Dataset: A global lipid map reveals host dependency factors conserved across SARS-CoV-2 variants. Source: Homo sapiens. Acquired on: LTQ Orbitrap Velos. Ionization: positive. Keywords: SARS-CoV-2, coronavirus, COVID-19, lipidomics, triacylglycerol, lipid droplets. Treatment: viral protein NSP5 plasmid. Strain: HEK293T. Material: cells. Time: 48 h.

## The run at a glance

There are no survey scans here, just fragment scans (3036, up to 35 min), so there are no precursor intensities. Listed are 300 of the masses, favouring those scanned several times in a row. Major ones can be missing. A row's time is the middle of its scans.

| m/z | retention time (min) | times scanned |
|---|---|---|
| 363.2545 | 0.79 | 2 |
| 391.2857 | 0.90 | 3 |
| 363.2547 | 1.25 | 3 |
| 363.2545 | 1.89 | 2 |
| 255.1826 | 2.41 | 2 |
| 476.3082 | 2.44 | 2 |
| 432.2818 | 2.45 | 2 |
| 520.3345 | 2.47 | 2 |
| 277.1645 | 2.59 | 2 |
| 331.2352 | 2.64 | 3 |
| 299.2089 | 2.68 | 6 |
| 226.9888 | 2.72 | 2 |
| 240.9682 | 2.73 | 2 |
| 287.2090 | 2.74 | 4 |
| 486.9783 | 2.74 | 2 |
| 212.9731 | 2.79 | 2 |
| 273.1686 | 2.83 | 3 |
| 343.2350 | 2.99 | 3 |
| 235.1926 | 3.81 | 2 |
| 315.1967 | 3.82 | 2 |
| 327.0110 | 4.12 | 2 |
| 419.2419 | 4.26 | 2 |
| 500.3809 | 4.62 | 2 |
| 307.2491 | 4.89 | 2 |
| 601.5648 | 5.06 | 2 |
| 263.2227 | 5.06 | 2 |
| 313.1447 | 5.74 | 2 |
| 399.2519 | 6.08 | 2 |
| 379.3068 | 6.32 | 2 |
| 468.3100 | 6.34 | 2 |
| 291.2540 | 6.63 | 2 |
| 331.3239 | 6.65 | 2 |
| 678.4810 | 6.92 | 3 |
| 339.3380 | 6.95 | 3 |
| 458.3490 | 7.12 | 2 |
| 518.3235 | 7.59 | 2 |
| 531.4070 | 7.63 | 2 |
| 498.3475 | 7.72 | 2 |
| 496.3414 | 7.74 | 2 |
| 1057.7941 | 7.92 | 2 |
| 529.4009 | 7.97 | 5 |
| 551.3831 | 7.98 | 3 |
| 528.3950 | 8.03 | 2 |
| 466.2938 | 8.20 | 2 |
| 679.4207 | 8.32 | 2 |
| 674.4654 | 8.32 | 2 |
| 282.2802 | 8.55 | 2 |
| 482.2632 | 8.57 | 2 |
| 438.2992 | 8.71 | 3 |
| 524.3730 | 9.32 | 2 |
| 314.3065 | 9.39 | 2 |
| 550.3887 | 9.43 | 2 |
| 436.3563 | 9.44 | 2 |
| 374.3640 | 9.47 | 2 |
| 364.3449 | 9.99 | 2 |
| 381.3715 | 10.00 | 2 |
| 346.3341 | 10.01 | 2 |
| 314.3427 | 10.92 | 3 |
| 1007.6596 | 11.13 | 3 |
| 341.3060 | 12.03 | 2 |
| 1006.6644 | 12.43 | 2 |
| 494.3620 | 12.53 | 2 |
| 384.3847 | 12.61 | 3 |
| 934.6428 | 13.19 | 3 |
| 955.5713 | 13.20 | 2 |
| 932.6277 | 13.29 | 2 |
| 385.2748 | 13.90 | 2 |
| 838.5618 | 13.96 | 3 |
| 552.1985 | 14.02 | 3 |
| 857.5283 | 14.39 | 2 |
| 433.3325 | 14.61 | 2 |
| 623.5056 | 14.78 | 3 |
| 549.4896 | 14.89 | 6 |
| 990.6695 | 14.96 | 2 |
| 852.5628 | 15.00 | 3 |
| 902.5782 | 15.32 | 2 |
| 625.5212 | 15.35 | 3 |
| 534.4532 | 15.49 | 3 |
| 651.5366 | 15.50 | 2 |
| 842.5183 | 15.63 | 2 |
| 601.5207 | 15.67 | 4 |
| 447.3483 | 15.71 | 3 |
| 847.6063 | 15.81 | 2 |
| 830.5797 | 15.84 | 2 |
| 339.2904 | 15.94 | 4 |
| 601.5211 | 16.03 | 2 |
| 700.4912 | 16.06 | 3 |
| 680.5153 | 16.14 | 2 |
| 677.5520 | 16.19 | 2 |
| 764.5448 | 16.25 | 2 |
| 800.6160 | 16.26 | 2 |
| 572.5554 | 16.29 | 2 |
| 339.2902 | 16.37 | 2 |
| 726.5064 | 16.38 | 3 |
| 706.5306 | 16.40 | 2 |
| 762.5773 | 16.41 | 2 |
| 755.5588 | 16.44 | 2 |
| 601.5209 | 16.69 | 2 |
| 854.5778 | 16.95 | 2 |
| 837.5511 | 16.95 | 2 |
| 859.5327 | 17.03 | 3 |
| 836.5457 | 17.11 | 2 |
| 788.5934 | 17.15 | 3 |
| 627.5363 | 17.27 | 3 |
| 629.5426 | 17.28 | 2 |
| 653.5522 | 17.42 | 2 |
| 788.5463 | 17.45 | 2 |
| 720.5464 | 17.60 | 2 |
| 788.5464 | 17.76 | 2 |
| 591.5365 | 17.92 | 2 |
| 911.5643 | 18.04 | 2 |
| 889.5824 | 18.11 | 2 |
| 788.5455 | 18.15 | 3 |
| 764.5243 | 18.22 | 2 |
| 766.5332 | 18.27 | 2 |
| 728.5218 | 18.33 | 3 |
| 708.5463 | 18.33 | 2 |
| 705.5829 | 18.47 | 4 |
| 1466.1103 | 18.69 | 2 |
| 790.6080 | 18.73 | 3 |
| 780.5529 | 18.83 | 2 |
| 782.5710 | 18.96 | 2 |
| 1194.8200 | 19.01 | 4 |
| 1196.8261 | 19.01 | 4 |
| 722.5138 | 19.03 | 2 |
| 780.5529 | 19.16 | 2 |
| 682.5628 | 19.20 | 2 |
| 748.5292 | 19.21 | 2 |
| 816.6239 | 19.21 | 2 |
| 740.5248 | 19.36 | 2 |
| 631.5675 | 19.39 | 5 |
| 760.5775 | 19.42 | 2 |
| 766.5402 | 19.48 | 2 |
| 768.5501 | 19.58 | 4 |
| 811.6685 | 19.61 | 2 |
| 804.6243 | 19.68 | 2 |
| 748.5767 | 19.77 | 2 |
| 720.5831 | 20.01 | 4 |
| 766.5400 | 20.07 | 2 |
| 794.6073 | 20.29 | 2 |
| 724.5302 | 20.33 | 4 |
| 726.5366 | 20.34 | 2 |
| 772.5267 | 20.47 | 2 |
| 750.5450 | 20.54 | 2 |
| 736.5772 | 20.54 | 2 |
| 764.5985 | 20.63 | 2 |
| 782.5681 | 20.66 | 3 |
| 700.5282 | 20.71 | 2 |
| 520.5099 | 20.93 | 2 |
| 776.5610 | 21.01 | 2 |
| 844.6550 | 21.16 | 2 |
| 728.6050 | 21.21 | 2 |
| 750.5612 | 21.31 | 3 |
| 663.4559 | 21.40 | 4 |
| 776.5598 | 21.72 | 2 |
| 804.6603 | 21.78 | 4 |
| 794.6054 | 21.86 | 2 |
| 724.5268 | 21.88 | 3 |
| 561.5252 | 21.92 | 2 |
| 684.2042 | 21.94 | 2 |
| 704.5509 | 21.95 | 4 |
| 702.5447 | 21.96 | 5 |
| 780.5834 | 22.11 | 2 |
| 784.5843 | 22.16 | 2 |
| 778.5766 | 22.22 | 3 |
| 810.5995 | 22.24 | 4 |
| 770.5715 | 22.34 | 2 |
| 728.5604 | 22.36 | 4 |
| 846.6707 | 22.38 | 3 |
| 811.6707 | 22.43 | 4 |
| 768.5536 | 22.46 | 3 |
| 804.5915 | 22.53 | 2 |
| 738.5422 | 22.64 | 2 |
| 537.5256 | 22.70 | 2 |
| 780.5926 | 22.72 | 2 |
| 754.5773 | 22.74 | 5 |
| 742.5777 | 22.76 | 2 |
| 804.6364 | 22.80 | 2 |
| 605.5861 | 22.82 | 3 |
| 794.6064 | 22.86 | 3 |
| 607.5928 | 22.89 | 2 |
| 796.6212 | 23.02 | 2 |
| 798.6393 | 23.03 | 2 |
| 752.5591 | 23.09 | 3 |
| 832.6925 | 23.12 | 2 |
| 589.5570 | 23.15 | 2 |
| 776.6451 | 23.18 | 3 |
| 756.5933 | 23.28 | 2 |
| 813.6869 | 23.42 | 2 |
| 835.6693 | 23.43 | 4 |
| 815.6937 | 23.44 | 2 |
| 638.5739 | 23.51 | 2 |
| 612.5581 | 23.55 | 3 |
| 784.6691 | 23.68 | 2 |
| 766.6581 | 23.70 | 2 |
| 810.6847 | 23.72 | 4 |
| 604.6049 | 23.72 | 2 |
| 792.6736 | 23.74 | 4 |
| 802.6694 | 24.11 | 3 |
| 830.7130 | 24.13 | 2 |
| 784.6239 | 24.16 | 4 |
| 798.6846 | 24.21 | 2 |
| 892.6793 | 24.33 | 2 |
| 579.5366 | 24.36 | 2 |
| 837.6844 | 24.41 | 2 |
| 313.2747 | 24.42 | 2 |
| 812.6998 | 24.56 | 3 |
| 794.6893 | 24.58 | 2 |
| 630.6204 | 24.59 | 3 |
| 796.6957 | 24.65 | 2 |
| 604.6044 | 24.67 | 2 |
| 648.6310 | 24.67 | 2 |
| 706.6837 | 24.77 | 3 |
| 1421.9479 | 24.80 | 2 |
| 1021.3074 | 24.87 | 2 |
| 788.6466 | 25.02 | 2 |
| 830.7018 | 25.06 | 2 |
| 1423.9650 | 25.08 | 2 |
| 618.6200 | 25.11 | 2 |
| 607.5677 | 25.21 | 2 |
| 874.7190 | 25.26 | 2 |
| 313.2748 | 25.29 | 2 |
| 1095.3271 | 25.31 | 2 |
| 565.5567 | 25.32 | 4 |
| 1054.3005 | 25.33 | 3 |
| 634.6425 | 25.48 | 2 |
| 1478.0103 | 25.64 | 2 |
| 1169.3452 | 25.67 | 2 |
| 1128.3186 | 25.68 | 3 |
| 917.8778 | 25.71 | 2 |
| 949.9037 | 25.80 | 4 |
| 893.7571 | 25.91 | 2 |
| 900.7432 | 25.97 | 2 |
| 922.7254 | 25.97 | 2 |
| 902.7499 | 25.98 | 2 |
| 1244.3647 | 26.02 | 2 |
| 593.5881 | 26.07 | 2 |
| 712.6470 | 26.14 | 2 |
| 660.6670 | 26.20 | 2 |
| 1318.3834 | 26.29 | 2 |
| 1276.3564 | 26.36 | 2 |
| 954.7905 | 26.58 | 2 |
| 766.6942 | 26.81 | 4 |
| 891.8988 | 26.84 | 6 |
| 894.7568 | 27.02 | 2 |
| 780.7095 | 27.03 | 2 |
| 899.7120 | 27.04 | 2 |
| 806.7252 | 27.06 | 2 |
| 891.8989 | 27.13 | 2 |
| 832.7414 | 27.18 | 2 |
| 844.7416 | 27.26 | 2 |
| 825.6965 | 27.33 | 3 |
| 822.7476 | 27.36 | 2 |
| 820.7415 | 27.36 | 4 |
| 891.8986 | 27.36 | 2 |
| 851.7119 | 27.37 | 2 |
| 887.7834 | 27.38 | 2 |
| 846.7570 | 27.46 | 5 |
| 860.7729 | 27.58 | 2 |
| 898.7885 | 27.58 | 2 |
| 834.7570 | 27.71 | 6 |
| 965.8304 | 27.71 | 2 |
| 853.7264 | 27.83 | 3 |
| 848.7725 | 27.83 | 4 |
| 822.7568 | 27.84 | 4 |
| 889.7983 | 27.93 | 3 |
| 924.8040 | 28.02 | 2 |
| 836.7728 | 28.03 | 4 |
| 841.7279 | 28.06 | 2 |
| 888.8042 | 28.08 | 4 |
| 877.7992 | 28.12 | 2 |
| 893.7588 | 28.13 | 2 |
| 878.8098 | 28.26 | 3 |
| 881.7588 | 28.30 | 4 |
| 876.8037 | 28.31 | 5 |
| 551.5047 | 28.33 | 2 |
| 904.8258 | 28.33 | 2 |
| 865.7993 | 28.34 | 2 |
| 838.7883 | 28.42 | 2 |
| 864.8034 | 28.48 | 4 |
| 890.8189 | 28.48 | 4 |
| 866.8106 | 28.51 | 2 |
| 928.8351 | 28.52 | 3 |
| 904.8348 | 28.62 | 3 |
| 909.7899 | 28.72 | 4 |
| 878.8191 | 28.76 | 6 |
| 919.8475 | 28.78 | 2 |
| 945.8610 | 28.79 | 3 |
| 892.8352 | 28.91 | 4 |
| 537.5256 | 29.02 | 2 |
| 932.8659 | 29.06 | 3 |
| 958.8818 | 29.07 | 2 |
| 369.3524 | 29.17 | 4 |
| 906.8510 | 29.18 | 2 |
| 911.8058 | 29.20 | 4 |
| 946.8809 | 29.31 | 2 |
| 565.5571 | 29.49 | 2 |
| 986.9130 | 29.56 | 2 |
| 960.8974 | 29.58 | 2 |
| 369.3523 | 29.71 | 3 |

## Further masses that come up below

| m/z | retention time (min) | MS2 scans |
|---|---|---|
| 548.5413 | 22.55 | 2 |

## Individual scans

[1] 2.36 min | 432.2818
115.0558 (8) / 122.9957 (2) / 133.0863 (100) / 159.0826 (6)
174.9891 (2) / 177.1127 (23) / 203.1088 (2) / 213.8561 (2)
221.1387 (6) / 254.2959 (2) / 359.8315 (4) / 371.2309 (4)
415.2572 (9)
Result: Nonaethylene glycol, OCCOCCOCCOCCOCCOCCOCCOCCOCCO; C18H38O10, [M+NH4]+. No standard was run.
Ranked candidates for C18H38O10 [M+NH4]+: Nonaethylene glycol, OCCOCCOCCOCCOCCOCCOCCOCCOCCO (90%) | none of these (10%)
Peak assignments: 133.0863 C6H13O3+ (*CCOCCOCCO) | 177.1127 C8H17O4+ (*CCOCCOCCOCCO) | 221.1387 C10H21O5+ (*CCOCCOCCOCCOCCO)

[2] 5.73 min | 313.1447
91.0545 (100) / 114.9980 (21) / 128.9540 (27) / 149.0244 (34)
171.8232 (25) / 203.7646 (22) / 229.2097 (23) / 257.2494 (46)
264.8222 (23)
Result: Tentatively Benzyl butyl phthalate, CCCCOC(=O)c1ccccc1C(=O)OCc1ccccc1 or a related isomer (C19H20O4, [M+H]+).

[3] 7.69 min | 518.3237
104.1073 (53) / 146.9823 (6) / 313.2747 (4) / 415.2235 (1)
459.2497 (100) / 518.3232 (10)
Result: Probably LPC 16:0, C24H50NO7P, as [M+Na]+.
Peak assignments: 104.1073 C5H14NO+ | 146.9823 C2H5NaO4P+ | 313.2747 C19H37O3+ | 459.2497 C21H41NaO7P+ | 518.3232 C24H50NNaO7P+ (precursor)

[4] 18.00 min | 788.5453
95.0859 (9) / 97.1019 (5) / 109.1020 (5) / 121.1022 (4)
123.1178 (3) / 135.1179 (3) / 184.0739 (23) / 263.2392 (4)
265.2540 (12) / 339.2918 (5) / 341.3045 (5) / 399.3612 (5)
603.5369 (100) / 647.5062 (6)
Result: PS 36:2, C42H78NO10P, [M+H]+; phosphatidylserine by its class-specific fragments. Only the total of carbons and double bonds is known.
Peak assignments: 95.0859 C7H11+ | 97.1019 C7H13+ | 109.1020 C8H13+ | 265.2540 C18H33O+ | 603.5369 C39H71O4+

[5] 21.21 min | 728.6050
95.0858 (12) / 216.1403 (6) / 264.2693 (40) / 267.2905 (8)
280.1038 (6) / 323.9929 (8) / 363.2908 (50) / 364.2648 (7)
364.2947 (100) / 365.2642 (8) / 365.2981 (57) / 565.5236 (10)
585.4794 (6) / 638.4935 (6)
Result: hexosylceramide; HexCer 18:1;O2/18:0; C42H81NO8; [M+H]+. Double-bond positions are not determined.
Peak assignments: 95.0858 C7H11+ | 264.2693 C18H34N+ | 280.1038 C10H18NO8+ | 363.2908 C23H39O3+ | 364.2648 C25H34NO+

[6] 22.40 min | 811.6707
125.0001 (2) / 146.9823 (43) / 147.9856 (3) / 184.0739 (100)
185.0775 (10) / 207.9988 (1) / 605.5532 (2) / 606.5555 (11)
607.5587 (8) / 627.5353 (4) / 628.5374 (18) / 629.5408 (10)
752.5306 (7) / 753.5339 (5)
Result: [M+H]+ of SM 42:3;O2, C47H91N2O6P.
Peak assignments: 184.0739 C5H15NO4P+ | 629.5408 C36H74N2O4P+

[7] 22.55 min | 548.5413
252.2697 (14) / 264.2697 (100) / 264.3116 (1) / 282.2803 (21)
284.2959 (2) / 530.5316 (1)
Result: Lipid: Cer 18:1;O2/18:0 (C36H71NO3, [M+H-H2O]+). Double-bond positions are not determined.
Peak assignments: 252.2697 C17H34N+ | 264.2697 C18H34N+ | 282.2803 C18H36NO+

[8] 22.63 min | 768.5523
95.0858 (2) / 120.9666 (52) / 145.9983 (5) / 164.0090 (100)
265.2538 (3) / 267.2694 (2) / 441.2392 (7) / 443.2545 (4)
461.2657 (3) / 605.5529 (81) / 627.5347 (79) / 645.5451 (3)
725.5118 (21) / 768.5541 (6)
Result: [M+Na]+ of PE 36:1, C41H80NO8P.
Peak assignments: 145.9983 C2H6NNaO3P+ | 164.0090 C2H8NNaO4P+ | 441.2392 C21H39NaO6P+ | 605.5529 C39H73O4+ | 627.5347 C39H72NaO4+ | 725.5118 C39H75NaO8P+ | 768.5541 C41H80NNaO8P+ (precursor)

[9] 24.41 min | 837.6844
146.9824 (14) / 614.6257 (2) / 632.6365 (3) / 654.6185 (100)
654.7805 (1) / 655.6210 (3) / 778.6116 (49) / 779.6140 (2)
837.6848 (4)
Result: Probably SM 42:1;O2, C47H95N2O6P, as [M+Na]+.
Peak assignments: 146.9824 C2H5NaO4P+ | 778.6116 C44H86NNaO6P+ | 837.6848 C47H95N2NaO6P+ (precursor)

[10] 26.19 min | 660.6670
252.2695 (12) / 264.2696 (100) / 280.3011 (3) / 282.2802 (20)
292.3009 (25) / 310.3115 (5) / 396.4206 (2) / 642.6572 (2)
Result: Lipid: Cer 18:1;O2/26:0 (C44H87NO3, [M+H-H2O]+).
Peak assignments: 252.2695 C17H34N+ | 264.2696 C18H34N+ | 282.2802 C18H36NO+ | 292.3009 C20H38N+ | 310.3115 C20H40NO+

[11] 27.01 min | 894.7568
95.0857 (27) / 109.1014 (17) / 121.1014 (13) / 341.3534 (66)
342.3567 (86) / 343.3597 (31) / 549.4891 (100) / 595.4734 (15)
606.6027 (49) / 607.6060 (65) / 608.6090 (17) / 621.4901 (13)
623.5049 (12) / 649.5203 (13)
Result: Lipid: TG 54:7 (C57H96O6, [M+NH4]+).
Peak assignments: 95.0857 C7H11+ | 109.1014 C8H13+ | 121.1014 C9H13+ | 549.4891 C35H65O4+ | 595.4734 C39H63O4+ | 607.6060 C40H79O3+ | 621.4901 C41H65O4+ | 623.5049 C41H67O4+ | 649.5203 C43H69O4+

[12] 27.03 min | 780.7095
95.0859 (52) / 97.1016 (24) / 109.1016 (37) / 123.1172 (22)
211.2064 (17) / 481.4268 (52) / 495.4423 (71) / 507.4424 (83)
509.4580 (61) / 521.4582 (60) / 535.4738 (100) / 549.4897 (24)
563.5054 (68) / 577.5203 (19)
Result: Lipid: TG 45:1 (C48H90O6, [M+NH4]+).
Peak assignments: 95.0859 C7H11+ | 97.1016 C7H13+ | 109.1016 C8H13+ | 123.1172 C9H15+ | 211.2064 C14H27O+ | 481.4268 C30H57O4+ | 495.4423 C31H59O4+ | 507.4424 C32H59O4+ | 509.4580 C32H61O4+ | 521.4582 C33H61O4+ | 535.4738 C34H63O4+ | 549.4897 C35H65O4+ | 563.5054 C36H67O4+ | 577.5203 C37H69O4+

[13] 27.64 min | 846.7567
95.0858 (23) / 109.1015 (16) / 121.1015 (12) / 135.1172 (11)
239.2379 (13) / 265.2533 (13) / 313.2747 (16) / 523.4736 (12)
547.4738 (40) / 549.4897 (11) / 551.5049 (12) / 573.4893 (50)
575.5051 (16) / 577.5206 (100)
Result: triacylglycerol; TG 50:3; C53H96O6; [M+NH4]+. Only the total of carbons and double bonds is known.
Peak assignments: 95.0858 C7H11+ | 109.1015 C8H13+ | 121.1015 C9H13+ | 135.1172 C10H15+ | 239.2379 C16H31O+ | 265.2533 C18H33O+ | 313.2747 C19H37O3+ | 523.4736 C33H63O4+ | 547.4738 C35H63O4+ | 549.4897 C35H65O4+ | 551.5049 C35H67O4+ | 573.4893 C37H65O4+ | 575.5051 C37H67O4+ | 577.5206 C37H69O4+

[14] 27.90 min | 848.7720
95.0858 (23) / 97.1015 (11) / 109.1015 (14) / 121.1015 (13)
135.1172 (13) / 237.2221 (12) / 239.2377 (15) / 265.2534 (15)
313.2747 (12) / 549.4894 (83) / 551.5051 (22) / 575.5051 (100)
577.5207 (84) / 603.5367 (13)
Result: triacylglycerol; TG 50:2; C53H98O6; [M+NH4]+.
Peak assignments: 95.0858 C7H11+ | 97.1015 C7H13+ | 109.1015 C8H13+ | 121.1015 C9H13+ | 135.1172 C10H15+ | 237.2221 C16H29O+ | 239.2377 C16H31O+ | 265.2534 C18H33O+ | 313.2747 C19H37O3+ | 549.4894 C35H65O4+ | 551.5051 C35H67O4+ | 575.5051 C37H67O4+ | 577.5207 C37H69O4+ | 603.5367 C39H71O4+

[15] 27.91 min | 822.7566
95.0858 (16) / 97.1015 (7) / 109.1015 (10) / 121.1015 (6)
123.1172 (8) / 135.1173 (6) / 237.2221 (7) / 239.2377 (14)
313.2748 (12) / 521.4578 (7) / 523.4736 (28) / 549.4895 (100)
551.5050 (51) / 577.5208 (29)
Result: triacylglycerol; TG 48:1; C51H96O6; [M+NH4]+.
Peak assignments: 95.0858 C7H11+ | 97.1015 C7H13+ | 109.1015 C8H13+ | 121.1015 C9H13+ | 123.1172 C9H15+ | 135.1173 C10H15+ | 237.2221 C16H29O+ | 239.2377 C16H31O+ | 313.2748 C19H37O3+ | 521.4578 C33H61O4+ | 523.4736 C33H63O4+ | 549.4895 C35H65O4+ | 551.5050 C35H67O4+ | 577.5208 C37H69O4+

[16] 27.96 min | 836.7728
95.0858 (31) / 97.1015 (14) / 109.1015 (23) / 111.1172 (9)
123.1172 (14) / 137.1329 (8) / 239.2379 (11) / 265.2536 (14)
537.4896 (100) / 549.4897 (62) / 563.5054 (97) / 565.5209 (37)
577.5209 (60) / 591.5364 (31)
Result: Lipid: TG 49:1 (C52H98O6, [M+NH4]+). Sum composition; the individual chains are not resolved.
Peak assignments: 95.0858 C7H11+ | 97.1015 C7H13+ | 109.1015 C8H13+ | 111.1172 C8H15+ | 123.1172 C9H15+ | 137.1329 C10H17+ | 239.2379 C16H31O+ | 265.2536 C18H33O+ | 537.4896 C34H65O4+ | 549.4897 C35H65O4+ | 563.5054 C36H67O4+ | 565.5209 C36H69O4+ | 577.5209 C37H69O4+ | 591.5364 C38H71O4+

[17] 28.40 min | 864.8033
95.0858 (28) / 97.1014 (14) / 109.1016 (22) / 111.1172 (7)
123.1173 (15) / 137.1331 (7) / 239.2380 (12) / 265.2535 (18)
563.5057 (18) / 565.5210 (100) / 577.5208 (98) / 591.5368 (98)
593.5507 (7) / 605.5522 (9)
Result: [M+NH4]+ of TG 51:1, C54H102O6 (rule-based lipid annotation). Sum composition; the individual chains are not resolved.
Peak assignments: 95.0858 C7H11+ | 97.1014 C7H13+ | 109.1016 C8H13+ | 111.1172 C8H15+ | 123.1173 C9H15+ | 137.1331 C10H17+ | 239.2380 C16H31O+ | 265.2535 C18H33O+ | 563.5057 C36H67O4+ | 565.5210 C36H69O4+ | 577.5208 C37H69O4+ | 591.5368 C38H71O4+ | 593.5507 C38H73O4+ | 605.5522 C39H73O4+

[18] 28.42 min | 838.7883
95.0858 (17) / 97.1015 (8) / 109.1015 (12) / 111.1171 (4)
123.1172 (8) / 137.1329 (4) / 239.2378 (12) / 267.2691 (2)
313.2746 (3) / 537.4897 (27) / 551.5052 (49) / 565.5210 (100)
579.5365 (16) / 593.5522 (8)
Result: [M+NH4]+ of TG 49:0, C52H100O6 (rule-based lipid annotation). Sum composition; the individual chains are not resolved.
Peak assignments: 95.0858 C7H11+ | 97.1015 C7H13+ | 109.1015 C8H13+ | 123.1172 C9H15+ | 137.1329 C10H17+ | 239.2378 C16H31O+ | 537.4897 C34H65O4+ | 551.5052 C35H67O4+ | 565.5210 C36H69O4+ | 579.5365 C37H71O4+ | 593.5522 C38H73O4+

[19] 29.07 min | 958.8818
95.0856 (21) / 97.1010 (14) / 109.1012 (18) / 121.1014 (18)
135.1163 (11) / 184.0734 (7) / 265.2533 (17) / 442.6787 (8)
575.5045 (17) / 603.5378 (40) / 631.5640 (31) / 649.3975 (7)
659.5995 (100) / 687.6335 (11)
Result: triacylglycerol; TG 58:3; C61H112O6; [M+NH4]+.
Peak assignments: 95.0856 C7H11+ | 97.1010 C7H13+ | 109.1012 C8H13+ | 121.1014 C9H13+ | 135.1163 C10H15+ | 265.2533 C18H33O+ | 575.5045 C37H67O4+ | 603.5378 C39H71O4+ | 659.5995 C43H79O4+

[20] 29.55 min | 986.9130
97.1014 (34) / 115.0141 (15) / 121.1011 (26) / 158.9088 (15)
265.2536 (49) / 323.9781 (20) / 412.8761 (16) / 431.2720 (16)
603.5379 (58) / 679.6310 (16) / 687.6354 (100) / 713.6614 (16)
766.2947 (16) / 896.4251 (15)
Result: Level 3: TG 60:3 | C63H116O6 | [M+NH4]+. Only the total of carbons and double bonds is known.
Peak assignments: 97.1014 C7H13+ | 121.1011 C9H13+ | 265.2536 C18H33O+ | 603.5379 C39H71O4+

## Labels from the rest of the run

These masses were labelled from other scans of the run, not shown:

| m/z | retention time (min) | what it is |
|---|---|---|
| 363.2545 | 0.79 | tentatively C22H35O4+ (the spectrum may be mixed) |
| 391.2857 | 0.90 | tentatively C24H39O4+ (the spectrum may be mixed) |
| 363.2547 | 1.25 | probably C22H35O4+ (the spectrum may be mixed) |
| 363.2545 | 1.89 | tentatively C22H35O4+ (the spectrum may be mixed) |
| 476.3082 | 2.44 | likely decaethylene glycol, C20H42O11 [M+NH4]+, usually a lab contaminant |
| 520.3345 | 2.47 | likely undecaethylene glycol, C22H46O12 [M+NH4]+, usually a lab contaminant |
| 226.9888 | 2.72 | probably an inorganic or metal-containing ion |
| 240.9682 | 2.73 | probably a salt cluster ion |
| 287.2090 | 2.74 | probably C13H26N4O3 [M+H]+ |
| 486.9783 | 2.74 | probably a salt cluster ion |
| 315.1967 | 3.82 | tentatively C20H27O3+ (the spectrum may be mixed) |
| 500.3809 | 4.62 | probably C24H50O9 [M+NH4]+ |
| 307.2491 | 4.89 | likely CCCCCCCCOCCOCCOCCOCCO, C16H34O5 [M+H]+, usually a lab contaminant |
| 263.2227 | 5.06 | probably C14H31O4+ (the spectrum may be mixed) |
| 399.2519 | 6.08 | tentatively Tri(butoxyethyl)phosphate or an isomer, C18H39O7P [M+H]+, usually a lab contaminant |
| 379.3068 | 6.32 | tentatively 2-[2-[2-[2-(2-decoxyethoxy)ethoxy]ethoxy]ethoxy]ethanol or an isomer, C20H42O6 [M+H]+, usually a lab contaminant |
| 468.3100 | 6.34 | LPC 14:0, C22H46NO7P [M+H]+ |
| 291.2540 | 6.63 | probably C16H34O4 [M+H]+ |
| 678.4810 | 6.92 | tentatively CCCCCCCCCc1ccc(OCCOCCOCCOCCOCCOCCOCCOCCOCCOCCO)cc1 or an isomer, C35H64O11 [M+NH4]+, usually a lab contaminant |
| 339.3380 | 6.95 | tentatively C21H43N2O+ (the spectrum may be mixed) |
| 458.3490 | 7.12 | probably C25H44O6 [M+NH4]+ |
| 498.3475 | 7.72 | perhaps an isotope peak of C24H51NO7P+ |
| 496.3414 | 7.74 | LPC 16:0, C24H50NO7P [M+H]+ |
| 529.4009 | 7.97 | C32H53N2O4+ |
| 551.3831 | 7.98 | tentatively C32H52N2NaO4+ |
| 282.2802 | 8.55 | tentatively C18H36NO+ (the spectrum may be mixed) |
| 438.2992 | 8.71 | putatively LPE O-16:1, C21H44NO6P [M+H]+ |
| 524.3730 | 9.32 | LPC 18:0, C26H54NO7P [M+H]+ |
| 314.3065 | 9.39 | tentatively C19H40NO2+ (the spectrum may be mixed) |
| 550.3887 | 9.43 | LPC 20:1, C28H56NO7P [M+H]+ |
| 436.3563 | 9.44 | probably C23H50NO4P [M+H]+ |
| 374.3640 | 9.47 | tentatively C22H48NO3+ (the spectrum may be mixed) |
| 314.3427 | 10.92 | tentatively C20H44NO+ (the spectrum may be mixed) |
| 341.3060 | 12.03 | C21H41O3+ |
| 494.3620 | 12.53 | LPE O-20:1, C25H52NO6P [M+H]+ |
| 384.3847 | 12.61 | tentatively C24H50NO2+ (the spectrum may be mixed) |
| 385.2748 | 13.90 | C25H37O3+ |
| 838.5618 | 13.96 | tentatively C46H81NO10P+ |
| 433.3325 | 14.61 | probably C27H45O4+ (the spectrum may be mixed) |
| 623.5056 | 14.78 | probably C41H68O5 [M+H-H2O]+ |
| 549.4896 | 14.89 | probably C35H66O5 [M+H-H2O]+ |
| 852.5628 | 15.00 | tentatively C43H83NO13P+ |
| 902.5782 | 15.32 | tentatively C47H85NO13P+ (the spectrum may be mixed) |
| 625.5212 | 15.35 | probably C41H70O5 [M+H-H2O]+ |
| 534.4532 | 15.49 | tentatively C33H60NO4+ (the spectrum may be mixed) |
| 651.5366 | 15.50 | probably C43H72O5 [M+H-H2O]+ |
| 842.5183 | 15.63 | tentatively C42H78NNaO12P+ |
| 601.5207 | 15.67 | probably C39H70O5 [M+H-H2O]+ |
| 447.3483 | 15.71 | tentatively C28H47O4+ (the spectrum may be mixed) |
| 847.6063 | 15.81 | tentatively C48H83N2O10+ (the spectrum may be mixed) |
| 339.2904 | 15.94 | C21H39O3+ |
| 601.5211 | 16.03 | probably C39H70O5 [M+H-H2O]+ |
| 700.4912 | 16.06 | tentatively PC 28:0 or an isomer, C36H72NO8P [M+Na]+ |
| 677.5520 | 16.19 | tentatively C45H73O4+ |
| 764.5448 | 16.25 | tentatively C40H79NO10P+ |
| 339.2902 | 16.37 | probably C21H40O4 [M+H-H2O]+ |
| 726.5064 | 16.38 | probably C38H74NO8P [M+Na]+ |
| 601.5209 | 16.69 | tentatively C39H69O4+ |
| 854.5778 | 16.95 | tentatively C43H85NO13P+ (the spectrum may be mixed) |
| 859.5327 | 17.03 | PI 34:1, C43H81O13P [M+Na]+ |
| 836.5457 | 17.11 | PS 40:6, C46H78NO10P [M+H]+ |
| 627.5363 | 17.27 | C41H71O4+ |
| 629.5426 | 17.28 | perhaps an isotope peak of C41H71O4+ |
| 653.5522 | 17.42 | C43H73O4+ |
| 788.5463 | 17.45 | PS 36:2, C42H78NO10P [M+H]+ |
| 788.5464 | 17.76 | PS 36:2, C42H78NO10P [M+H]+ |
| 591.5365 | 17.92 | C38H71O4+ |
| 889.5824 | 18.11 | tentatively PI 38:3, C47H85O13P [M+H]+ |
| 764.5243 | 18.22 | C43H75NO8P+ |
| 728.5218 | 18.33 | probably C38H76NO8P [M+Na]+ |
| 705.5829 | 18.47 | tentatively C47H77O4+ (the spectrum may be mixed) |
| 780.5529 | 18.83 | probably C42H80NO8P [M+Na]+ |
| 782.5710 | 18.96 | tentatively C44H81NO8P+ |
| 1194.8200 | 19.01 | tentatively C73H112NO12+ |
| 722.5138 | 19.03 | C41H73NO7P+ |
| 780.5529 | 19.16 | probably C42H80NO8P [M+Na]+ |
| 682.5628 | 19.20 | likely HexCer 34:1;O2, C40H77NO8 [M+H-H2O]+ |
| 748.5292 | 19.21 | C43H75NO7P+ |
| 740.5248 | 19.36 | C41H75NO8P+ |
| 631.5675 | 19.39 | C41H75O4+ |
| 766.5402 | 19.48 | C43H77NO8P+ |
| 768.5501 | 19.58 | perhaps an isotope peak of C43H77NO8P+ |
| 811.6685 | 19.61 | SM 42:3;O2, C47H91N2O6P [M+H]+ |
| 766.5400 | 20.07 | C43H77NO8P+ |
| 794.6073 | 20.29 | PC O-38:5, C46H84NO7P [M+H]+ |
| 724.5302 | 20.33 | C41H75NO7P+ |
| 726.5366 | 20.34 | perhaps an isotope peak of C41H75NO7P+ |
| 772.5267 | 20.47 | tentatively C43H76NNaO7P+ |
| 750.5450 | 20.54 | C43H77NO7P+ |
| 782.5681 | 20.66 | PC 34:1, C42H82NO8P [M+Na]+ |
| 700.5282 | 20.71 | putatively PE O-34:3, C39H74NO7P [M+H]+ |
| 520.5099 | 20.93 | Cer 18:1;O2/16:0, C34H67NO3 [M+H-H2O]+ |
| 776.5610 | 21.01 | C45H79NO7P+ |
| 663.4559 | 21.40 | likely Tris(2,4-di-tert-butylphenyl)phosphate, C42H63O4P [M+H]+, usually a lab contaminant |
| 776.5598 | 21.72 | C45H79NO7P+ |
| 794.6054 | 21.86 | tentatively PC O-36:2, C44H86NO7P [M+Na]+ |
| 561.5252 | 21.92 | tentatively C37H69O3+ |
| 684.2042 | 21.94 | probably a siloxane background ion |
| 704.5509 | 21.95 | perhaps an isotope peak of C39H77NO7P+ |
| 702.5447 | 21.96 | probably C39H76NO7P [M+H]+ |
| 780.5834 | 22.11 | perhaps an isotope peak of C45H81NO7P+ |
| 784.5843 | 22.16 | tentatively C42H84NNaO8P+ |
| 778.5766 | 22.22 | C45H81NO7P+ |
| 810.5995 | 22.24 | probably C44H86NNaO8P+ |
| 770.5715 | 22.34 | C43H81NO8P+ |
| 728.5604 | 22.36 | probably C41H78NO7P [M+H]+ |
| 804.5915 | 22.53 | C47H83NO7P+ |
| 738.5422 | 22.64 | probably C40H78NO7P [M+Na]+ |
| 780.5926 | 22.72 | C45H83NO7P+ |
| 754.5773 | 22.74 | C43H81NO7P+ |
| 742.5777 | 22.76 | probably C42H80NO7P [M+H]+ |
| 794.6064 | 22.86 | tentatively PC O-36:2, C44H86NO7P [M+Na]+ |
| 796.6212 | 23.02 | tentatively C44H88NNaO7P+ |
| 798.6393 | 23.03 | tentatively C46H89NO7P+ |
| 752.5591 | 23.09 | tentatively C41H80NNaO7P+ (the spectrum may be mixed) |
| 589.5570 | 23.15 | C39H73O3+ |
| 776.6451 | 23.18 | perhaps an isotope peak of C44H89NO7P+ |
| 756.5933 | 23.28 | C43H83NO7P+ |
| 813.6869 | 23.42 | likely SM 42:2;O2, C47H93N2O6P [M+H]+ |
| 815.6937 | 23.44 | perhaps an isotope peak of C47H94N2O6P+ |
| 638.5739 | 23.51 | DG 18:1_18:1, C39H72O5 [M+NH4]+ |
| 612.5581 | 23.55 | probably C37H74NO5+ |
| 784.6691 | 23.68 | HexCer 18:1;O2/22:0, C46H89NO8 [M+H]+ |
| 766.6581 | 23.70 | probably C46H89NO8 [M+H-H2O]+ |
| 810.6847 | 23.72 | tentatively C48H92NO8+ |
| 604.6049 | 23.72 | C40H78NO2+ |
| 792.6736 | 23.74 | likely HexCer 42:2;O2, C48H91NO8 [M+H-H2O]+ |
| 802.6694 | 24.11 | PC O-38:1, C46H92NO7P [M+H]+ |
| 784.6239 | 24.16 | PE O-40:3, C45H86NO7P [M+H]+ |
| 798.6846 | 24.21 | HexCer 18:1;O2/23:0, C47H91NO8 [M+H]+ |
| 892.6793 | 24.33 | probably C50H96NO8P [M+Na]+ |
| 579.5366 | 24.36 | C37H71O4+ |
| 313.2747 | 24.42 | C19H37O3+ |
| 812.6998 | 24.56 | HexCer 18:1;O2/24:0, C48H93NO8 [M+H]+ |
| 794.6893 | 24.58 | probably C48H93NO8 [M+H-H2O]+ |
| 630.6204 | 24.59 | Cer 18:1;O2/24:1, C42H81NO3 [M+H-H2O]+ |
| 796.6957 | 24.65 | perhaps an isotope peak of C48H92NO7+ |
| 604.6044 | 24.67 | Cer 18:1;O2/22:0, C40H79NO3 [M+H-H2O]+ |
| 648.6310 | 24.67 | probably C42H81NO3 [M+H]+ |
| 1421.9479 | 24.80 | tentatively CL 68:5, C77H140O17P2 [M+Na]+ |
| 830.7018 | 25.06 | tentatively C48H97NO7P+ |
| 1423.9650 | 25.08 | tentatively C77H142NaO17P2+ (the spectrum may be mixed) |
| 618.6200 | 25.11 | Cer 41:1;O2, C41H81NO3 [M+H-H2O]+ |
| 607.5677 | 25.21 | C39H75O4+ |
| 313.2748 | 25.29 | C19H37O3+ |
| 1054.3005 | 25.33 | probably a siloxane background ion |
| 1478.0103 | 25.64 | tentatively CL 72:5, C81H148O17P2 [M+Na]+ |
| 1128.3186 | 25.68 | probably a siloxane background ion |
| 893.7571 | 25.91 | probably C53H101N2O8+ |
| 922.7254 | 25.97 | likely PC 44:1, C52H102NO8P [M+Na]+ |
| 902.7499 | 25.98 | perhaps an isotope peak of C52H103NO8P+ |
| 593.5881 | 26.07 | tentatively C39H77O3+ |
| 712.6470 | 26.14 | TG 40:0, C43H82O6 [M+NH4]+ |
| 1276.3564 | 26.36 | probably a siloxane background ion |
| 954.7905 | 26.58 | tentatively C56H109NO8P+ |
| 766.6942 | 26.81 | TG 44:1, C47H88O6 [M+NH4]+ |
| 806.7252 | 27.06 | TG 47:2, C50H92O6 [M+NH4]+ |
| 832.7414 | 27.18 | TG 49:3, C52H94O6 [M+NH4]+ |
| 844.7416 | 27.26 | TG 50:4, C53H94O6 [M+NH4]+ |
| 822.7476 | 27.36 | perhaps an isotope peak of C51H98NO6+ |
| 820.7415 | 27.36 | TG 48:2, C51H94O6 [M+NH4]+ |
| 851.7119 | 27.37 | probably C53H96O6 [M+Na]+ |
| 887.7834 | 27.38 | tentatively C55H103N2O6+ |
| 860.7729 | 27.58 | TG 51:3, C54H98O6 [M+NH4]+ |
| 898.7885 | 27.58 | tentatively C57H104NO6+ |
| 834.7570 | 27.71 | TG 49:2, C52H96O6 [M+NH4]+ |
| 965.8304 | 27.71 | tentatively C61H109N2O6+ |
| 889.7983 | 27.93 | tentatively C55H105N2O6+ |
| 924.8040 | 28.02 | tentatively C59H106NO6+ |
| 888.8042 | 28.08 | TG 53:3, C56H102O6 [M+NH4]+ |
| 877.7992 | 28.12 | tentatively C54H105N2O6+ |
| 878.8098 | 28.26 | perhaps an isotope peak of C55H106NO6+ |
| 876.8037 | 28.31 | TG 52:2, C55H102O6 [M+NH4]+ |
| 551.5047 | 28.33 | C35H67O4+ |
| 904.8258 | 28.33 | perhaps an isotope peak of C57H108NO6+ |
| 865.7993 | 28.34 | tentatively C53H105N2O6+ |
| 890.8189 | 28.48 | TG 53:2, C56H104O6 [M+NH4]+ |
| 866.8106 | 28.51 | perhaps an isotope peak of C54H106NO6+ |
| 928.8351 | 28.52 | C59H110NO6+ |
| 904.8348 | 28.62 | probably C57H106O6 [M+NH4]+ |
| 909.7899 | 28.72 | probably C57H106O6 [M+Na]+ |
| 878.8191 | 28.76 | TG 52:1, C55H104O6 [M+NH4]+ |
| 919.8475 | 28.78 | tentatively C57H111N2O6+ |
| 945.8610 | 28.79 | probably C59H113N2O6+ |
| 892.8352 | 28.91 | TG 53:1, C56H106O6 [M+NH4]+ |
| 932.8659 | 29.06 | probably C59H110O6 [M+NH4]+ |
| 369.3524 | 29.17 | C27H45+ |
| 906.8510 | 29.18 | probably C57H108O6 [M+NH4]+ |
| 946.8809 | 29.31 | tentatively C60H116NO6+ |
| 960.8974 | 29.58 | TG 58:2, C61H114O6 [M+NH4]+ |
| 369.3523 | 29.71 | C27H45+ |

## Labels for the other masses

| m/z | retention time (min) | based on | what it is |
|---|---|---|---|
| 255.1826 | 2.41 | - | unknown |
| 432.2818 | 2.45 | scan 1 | Nonaethylene glycol, C18H38O10 [M+NH4]+, usually a lab contaminant |
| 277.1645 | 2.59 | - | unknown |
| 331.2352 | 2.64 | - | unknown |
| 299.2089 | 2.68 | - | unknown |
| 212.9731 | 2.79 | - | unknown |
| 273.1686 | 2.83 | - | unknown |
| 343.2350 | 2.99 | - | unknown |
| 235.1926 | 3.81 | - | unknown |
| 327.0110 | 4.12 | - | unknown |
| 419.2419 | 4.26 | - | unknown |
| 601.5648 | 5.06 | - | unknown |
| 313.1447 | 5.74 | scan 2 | tentatively Benzyl butyl phthalate or an isomer, C19H20O4 [M+H]+, usually a lab contaminant |
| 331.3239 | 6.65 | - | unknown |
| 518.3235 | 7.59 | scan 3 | likely LPC 16:0, C24H50NO7P [M+Na]+ |
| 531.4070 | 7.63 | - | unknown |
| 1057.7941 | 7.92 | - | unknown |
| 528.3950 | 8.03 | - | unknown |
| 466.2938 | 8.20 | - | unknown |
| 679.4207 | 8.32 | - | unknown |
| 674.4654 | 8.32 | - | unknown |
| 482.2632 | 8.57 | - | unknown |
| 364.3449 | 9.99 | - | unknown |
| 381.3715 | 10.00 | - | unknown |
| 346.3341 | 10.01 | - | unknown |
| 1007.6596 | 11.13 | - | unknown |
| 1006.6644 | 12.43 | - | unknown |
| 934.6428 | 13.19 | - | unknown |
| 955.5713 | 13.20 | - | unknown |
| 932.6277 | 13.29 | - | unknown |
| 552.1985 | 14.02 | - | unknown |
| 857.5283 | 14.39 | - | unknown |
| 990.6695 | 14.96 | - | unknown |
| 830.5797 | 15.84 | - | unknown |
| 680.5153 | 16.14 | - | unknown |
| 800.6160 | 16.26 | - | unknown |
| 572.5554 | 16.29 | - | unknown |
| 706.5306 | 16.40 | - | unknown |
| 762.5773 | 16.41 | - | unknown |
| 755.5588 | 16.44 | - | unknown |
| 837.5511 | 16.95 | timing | probably [M+H]+ of the molecule that gives 859.5327 (PI 34:1) |
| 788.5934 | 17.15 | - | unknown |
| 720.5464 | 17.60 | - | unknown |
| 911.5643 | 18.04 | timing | probably [M+Na]+ of the molecule that gives 889.5824 (tentatively PI 38:3) |
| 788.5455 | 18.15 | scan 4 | PS 36:2, C42H78NO10P [M+H]+ |
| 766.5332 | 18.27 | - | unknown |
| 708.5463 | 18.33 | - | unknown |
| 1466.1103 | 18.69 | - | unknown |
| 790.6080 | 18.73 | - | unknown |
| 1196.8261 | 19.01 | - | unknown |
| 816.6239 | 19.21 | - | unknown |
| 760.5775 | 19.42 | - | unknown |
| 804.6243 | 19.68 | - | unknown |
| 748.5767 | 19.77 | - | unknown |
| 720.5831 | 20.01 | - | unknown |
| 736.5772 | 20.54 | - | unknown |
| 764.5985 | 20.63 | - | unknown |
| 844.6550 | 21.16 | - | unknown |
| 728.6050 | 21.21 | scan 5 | HexCer 18:1;O2/18:0, C42H81NO8 [M+H]+ |
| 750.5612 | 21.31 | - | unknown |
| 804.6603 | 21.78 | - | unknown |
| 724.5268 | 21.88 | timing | probably [M+Na]+ of the molecule that gives 702.5447 (C39H76NO7P) |
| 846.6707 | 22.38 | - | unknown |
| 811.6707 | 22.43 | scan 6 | SM 42:3;O2, C47H91N2O6P [M+H]+ |
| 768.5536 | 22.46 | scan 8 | PE 36:1, C41H80NO8P [M+Na]+ |
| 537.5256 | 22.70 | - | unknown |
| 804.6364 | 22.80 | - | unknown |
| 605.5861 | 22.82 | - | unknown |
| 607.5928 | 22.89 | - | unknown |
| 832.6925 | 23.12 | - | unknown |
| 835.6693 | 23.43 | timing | probably [M+Na]+ of the molecule that gives 813.6869 (likely SM 42:2;O2) |
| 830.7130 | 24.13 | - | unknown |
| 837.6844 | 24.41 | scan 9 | likely SM 42:1;O2, C47H95N2O6P [M+Na]+ |
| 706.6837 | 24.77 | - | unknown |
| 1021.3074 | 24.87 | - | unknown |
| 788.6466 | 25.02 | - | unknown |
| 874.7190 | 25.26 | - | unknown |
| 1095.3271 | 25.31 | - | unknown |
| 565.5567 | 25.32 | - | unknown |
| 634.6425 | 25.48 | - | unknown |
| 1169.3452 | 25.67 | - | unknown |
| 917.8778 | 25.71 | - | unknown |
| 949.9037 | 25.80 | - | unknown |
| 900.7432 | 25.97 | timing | probably [M+H]+ of the molecule that gives 922.7254 (likely PC 44:1) |
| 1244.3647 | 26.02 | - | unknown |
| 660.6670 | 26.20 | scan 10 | Cer 18:1;O2/26:0, C44H87NO3 [M+H-H2O]+ |
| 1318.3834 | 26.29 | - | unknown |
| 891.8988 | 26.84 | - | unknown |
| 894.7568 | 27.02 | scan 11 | TG 54:7, C57H96O6 [M+NH4]+ |
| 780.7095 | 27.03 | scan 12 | TG 45:1, C48H90O6 [M+NH4]+ |
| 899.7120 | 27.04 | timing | probably [M+Na]+ of the molecule that gives 894.7568 (TG 54:7) |
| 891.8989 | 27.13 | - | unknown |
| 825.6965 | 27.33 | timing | probably [M+Na]+ of the molecule that gives 820.7415 (TG 48:2) |
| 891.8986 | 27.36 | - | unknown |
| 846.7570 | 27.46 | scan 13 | TG 50:3, C53H96O6 [M+NH4]+ |
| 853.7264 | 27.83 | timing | probably [M+Na]+ of the molecule that gives 848.7725 (TG 50:2) |
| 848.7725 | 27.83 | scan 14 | TG 50:2, C53H98O6 [M+NH4]+ |
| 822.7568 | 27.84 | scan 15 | TG 48:1, C51H96O6 [M+NH4]+ |
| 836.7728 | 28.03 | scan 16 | TG 49:1, C52H98O6 [M+NH4]+ |
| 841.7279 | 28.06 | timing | probably [M+Na]+ of the molecule that gives 836.7728 (TG 49:1) |
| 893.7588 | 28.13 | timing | probably [M+Na]+ of the molecule that gives 888.8042 (TG 53:3) |
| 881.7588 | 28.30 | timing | probably [M+Na]+ of the molecule that gives 876.8037 (TG 52:2) |
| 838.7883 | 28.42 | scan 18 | TG 49:0, C52H100O6 [M+NH4]+ |
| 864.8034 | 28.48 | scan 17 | TG 51:1, C54H102O6 [M+NH4]+ |
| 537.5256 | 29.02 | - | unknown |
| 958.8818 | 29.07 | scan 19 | TG 58:3, C61H112O6 [M+NH4]+ |
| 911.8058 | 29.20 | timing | probably [M+Na]+ of the molecule that gives 906.8510 (C57H108O6) |
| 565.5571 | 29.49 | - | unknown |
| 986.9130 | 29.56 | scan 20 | TG 60:3, C63H116O6 [M+NH4]+ |
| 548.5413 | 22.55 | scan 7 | Cer 18:1;O2/18:0, C36H71NO3 [M+H-H2O]+ |

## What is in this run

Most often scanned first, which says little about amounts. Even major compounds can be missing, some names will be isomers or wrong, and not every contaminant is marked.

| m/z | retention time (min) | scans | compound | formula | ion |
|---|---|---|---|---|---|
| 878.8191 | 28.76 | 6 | TG 52:1 | C55H104O6 | [M+NH4]+ |
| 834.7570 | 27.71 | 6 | TG 49:2 | C52H96O6 | [M+NH4]+ |
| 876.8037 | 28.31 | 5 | TG 52:2 | C55H102O6 | [M+NH4]+ |
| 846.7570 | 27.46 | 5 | TG 50:3 | C53H96O6 | [M+NH4]+ |
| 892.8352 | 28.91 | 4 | TG 53:1 | C56H106O6 | [M+NH4]+ |
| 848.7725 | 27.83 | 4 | TG 50:2 | C53H98O6 | [M+NH4]+ |
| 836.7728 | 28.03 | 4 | TG 49:1 | C52H98O6 | [M+NH4]+ |
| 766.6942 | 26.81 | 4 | TG 44:1 | C47H88O6 | [M+NH4]+ |
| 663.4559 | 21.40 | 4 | likely Tris(2,4-di-tert-butylphenyl)phosphate, usually a lab contaminant | C42H63O4P | [M+H]+ |
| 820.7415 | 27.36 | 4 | TG 48:2 | C51H94O6 | [M+NH4]+ |
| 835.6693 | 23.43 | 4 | likely SM 42:2;O2 | C47H93N2O6P | probably [M+Na]+ |
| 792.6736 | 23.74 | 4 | likely HexCer 42:2;O2 | C48H91NO8 | [M+H-H2O]+ |
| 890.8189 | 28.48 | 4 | TG 53:2 | C56H104O6 | [M+NH4]+ |
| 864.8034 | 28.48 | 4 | TG 51:1 | C54H102O6 | [M+NH4]+ |
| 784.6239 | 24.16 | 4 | PE O-40:3 | C45H86NO7P | [M+H]+ |
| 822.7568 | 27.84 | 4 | TG 48:1 | C51H96O6 | [M+NH4]+ |
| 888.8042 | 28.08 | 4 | TG 53:3 | C56H102O6 | [M+NH4]+ |
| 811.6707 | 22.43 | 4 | SM 42:3;O2 | C47H91N2O6P | [M+H]+ |
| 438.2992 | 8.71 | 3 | putatively LPE O-16:1 | C21H44NO6P | [M+H]+ |
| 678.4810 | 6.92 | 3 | tentatively CCCCCCCCCc1ccc(OCCOCCOCCOCCOCCOCCOCCOCCOCCOCCO)cc1 or an isomer, usually a lab contaminant | C35H64O11 | [M+NH4]+ |
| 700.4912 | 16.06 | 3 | tentatively PC 28:0 or an isomer | C36H72NO8P | [M+Na]+ |
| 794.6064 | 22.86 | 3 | tentatively PC O-36:2 | C44H86NO7P | [M+Na]+ |
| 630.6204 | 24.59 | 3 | Cer 18:1;O2/24:1 | C42H81NO3 | [M+H-H2O]+ |
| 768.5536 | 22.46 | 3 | PE 36:1 | C41H80NO8P | [M+Na]+ |
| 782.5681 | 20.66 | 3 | PC 34:1 | C42H82NO8P | [M+Na]+ |
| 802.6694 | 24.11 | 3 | PC O-38:1 | C46H92NO7P | [M+H]+ |
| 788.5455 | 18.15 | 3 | PS 36:2 | C42H78NO10P | [M+H]+ |
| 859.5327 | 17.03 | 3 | PI 34:1 | C43H81O13P | [M+Na]+ |
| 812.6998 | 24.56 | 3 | HexCer 18:1;O2/24:0 | C48H93NO8 | [M+H]+ |
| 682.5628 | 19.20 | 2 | likely HexCer 34:1;O2 | C40H77NO8 | [M+H-H2O]+ |
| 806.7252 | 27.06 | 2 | TG 47:2 | C50H92O6 | [M+NH4]+ |
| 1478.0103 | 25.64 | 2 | tentatively CL 72:5 | C81H148O17P2 | [M+Na]+ |
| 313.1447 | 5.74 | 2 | tentatively Benzyl butyl phthalate or an isomer, usually a lab contaminant | C19H20O4 | [M+H]+ |
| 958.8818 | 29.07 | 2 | TG 58:3 | C61H112O6 | [M+NH4]+ |
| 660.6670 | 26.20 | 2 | Cer 18:1;O2/26:0 | C44H87NO3 | [M+H-H2O]+ |
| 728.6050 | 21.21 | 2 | HexCer 18:1;O2/18:0 | C42H81NO8 | [M+H]+ |
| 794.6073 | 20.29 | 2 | PC O-38:5 | C46H84NO7P | [M+H]+ |
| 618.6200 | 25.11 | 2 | Cer 41:1;O2 | C41H81NO3 | [M+H-H2O]+ |
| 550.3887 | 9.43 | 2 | LPC 20:1 | C28H56NO7P | [M+H]+ |
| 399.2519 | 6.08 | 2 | tentatively Tri(butoxyethyl)phosphate or an isomer, usually a lab contaminant | C18H39O7P | [M+H]+ |
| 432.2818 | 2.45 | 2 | Nonaethylene glycol, usually a lab contaminant | C18H38O10 | [M+NH4]+ |
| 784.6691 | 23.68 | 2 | HexCer 18:1;O2/22:0 | C46H89NO8 | [M+H]+ |
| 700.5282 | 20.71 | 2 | putatively PE O-34:3 | C39H74NO7P | [M+H]+ |
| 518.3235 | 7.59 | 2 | likely LPC 16:0 | C24H50NO7P | [M+Na]+ |
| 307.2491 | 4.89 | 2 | likely CCCCCCCCOCCOCCOCCOCCO, usually a lab contaminant | C16H34O5 | [M+H]+ |
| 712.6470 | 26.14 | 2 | TG 40:0 | C43H82O6 | [M+NH4]+ |
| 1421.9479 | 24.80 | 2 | tentatively CL 68:5 | C77H140O17P2 | [M+Na]+ |
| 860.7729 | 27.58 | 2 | TG 51:3 | C54H98O6 | [M+NH4]+ |
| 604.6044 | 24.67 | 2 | Cer 18:1;O2/22:0 | C40H79NO3 | [M+H-H2O]+ |
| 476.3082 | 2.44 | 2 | likely decaethylene glycol, usually a lab contaminant | C20H42O11 | [M+NH4]+ |
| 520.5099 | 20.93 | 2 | Cer 18:1;O2/16:0 | C34H67NO3 | [M+H-H2O]+ |
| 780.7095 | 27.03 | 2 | TG 45:1 | C48H90O6 | [M+NH4]+ |
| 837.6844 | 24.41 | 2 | likely SM 42:1;O2 | C47H95N2O6P | [M+Na]+ |
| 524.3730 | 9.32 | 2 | LPC 18:0 | C26H54NO7P | [M+H]+ |
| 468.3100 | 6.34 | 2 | LPC 14:0 | C22H46NO7P | [M+H]+ |
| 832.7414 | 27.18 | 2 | TG 49:3 | C52H94O6 | [M+NH4]+ |
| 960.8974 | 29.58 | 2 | TG 58:2 | C61H114O6 | [M+NH4]+ |
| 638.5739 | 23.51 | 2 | DG 18:1_18:1 | C39H72O5 | [M+NH4]+ |
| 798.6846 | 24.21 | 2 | HexCer 18:1;O2/23:0 | C47H91NO8 | [M+H]+ |
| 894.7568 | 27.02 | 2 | TG 54:7 | C57H96O6 | [M+NH4]+ |
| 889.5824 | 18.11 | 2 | tentatively PI 38:3 | C47H85O13P | [M+H]+ |
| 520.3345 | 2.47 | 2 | likely undecaethylene glycol, usually a lab contaminant | C22H46O12 | [M+NH4]+ |
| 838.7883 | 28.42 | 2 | TG 49:0 | C52H100O6 | [M+NH4]+ |
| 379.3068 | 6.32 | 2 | tentatively 2-[2-[2-[2-(2-decoxyethoxy)ethoxy]ethoxy]ethoxy]ethanol or an isomer, usually a lab contaminant | C20H42O6 | [M+H]+ |
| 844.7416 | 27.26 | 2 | TG 50:4 | C53H94O6 | [M+NH4]+ |
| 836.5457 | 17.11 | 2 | PS 40:6 | C46H78NO10P | [M+H]+ |
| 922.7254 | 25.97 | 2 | likely PC 44:1 | C52H102NO8P | [M+Na]+ |
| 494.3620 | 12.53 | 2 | LPE O-20:1 | C25H52NO6P | [M+H]+ |
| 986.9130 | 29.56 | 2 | TG 60:3 | C63H116O6 | [M+NH4]+ |
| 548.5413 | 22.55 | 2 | Cer 18:1;O2/18:0 | C36H71NO3 | [M+H-H2O]+ |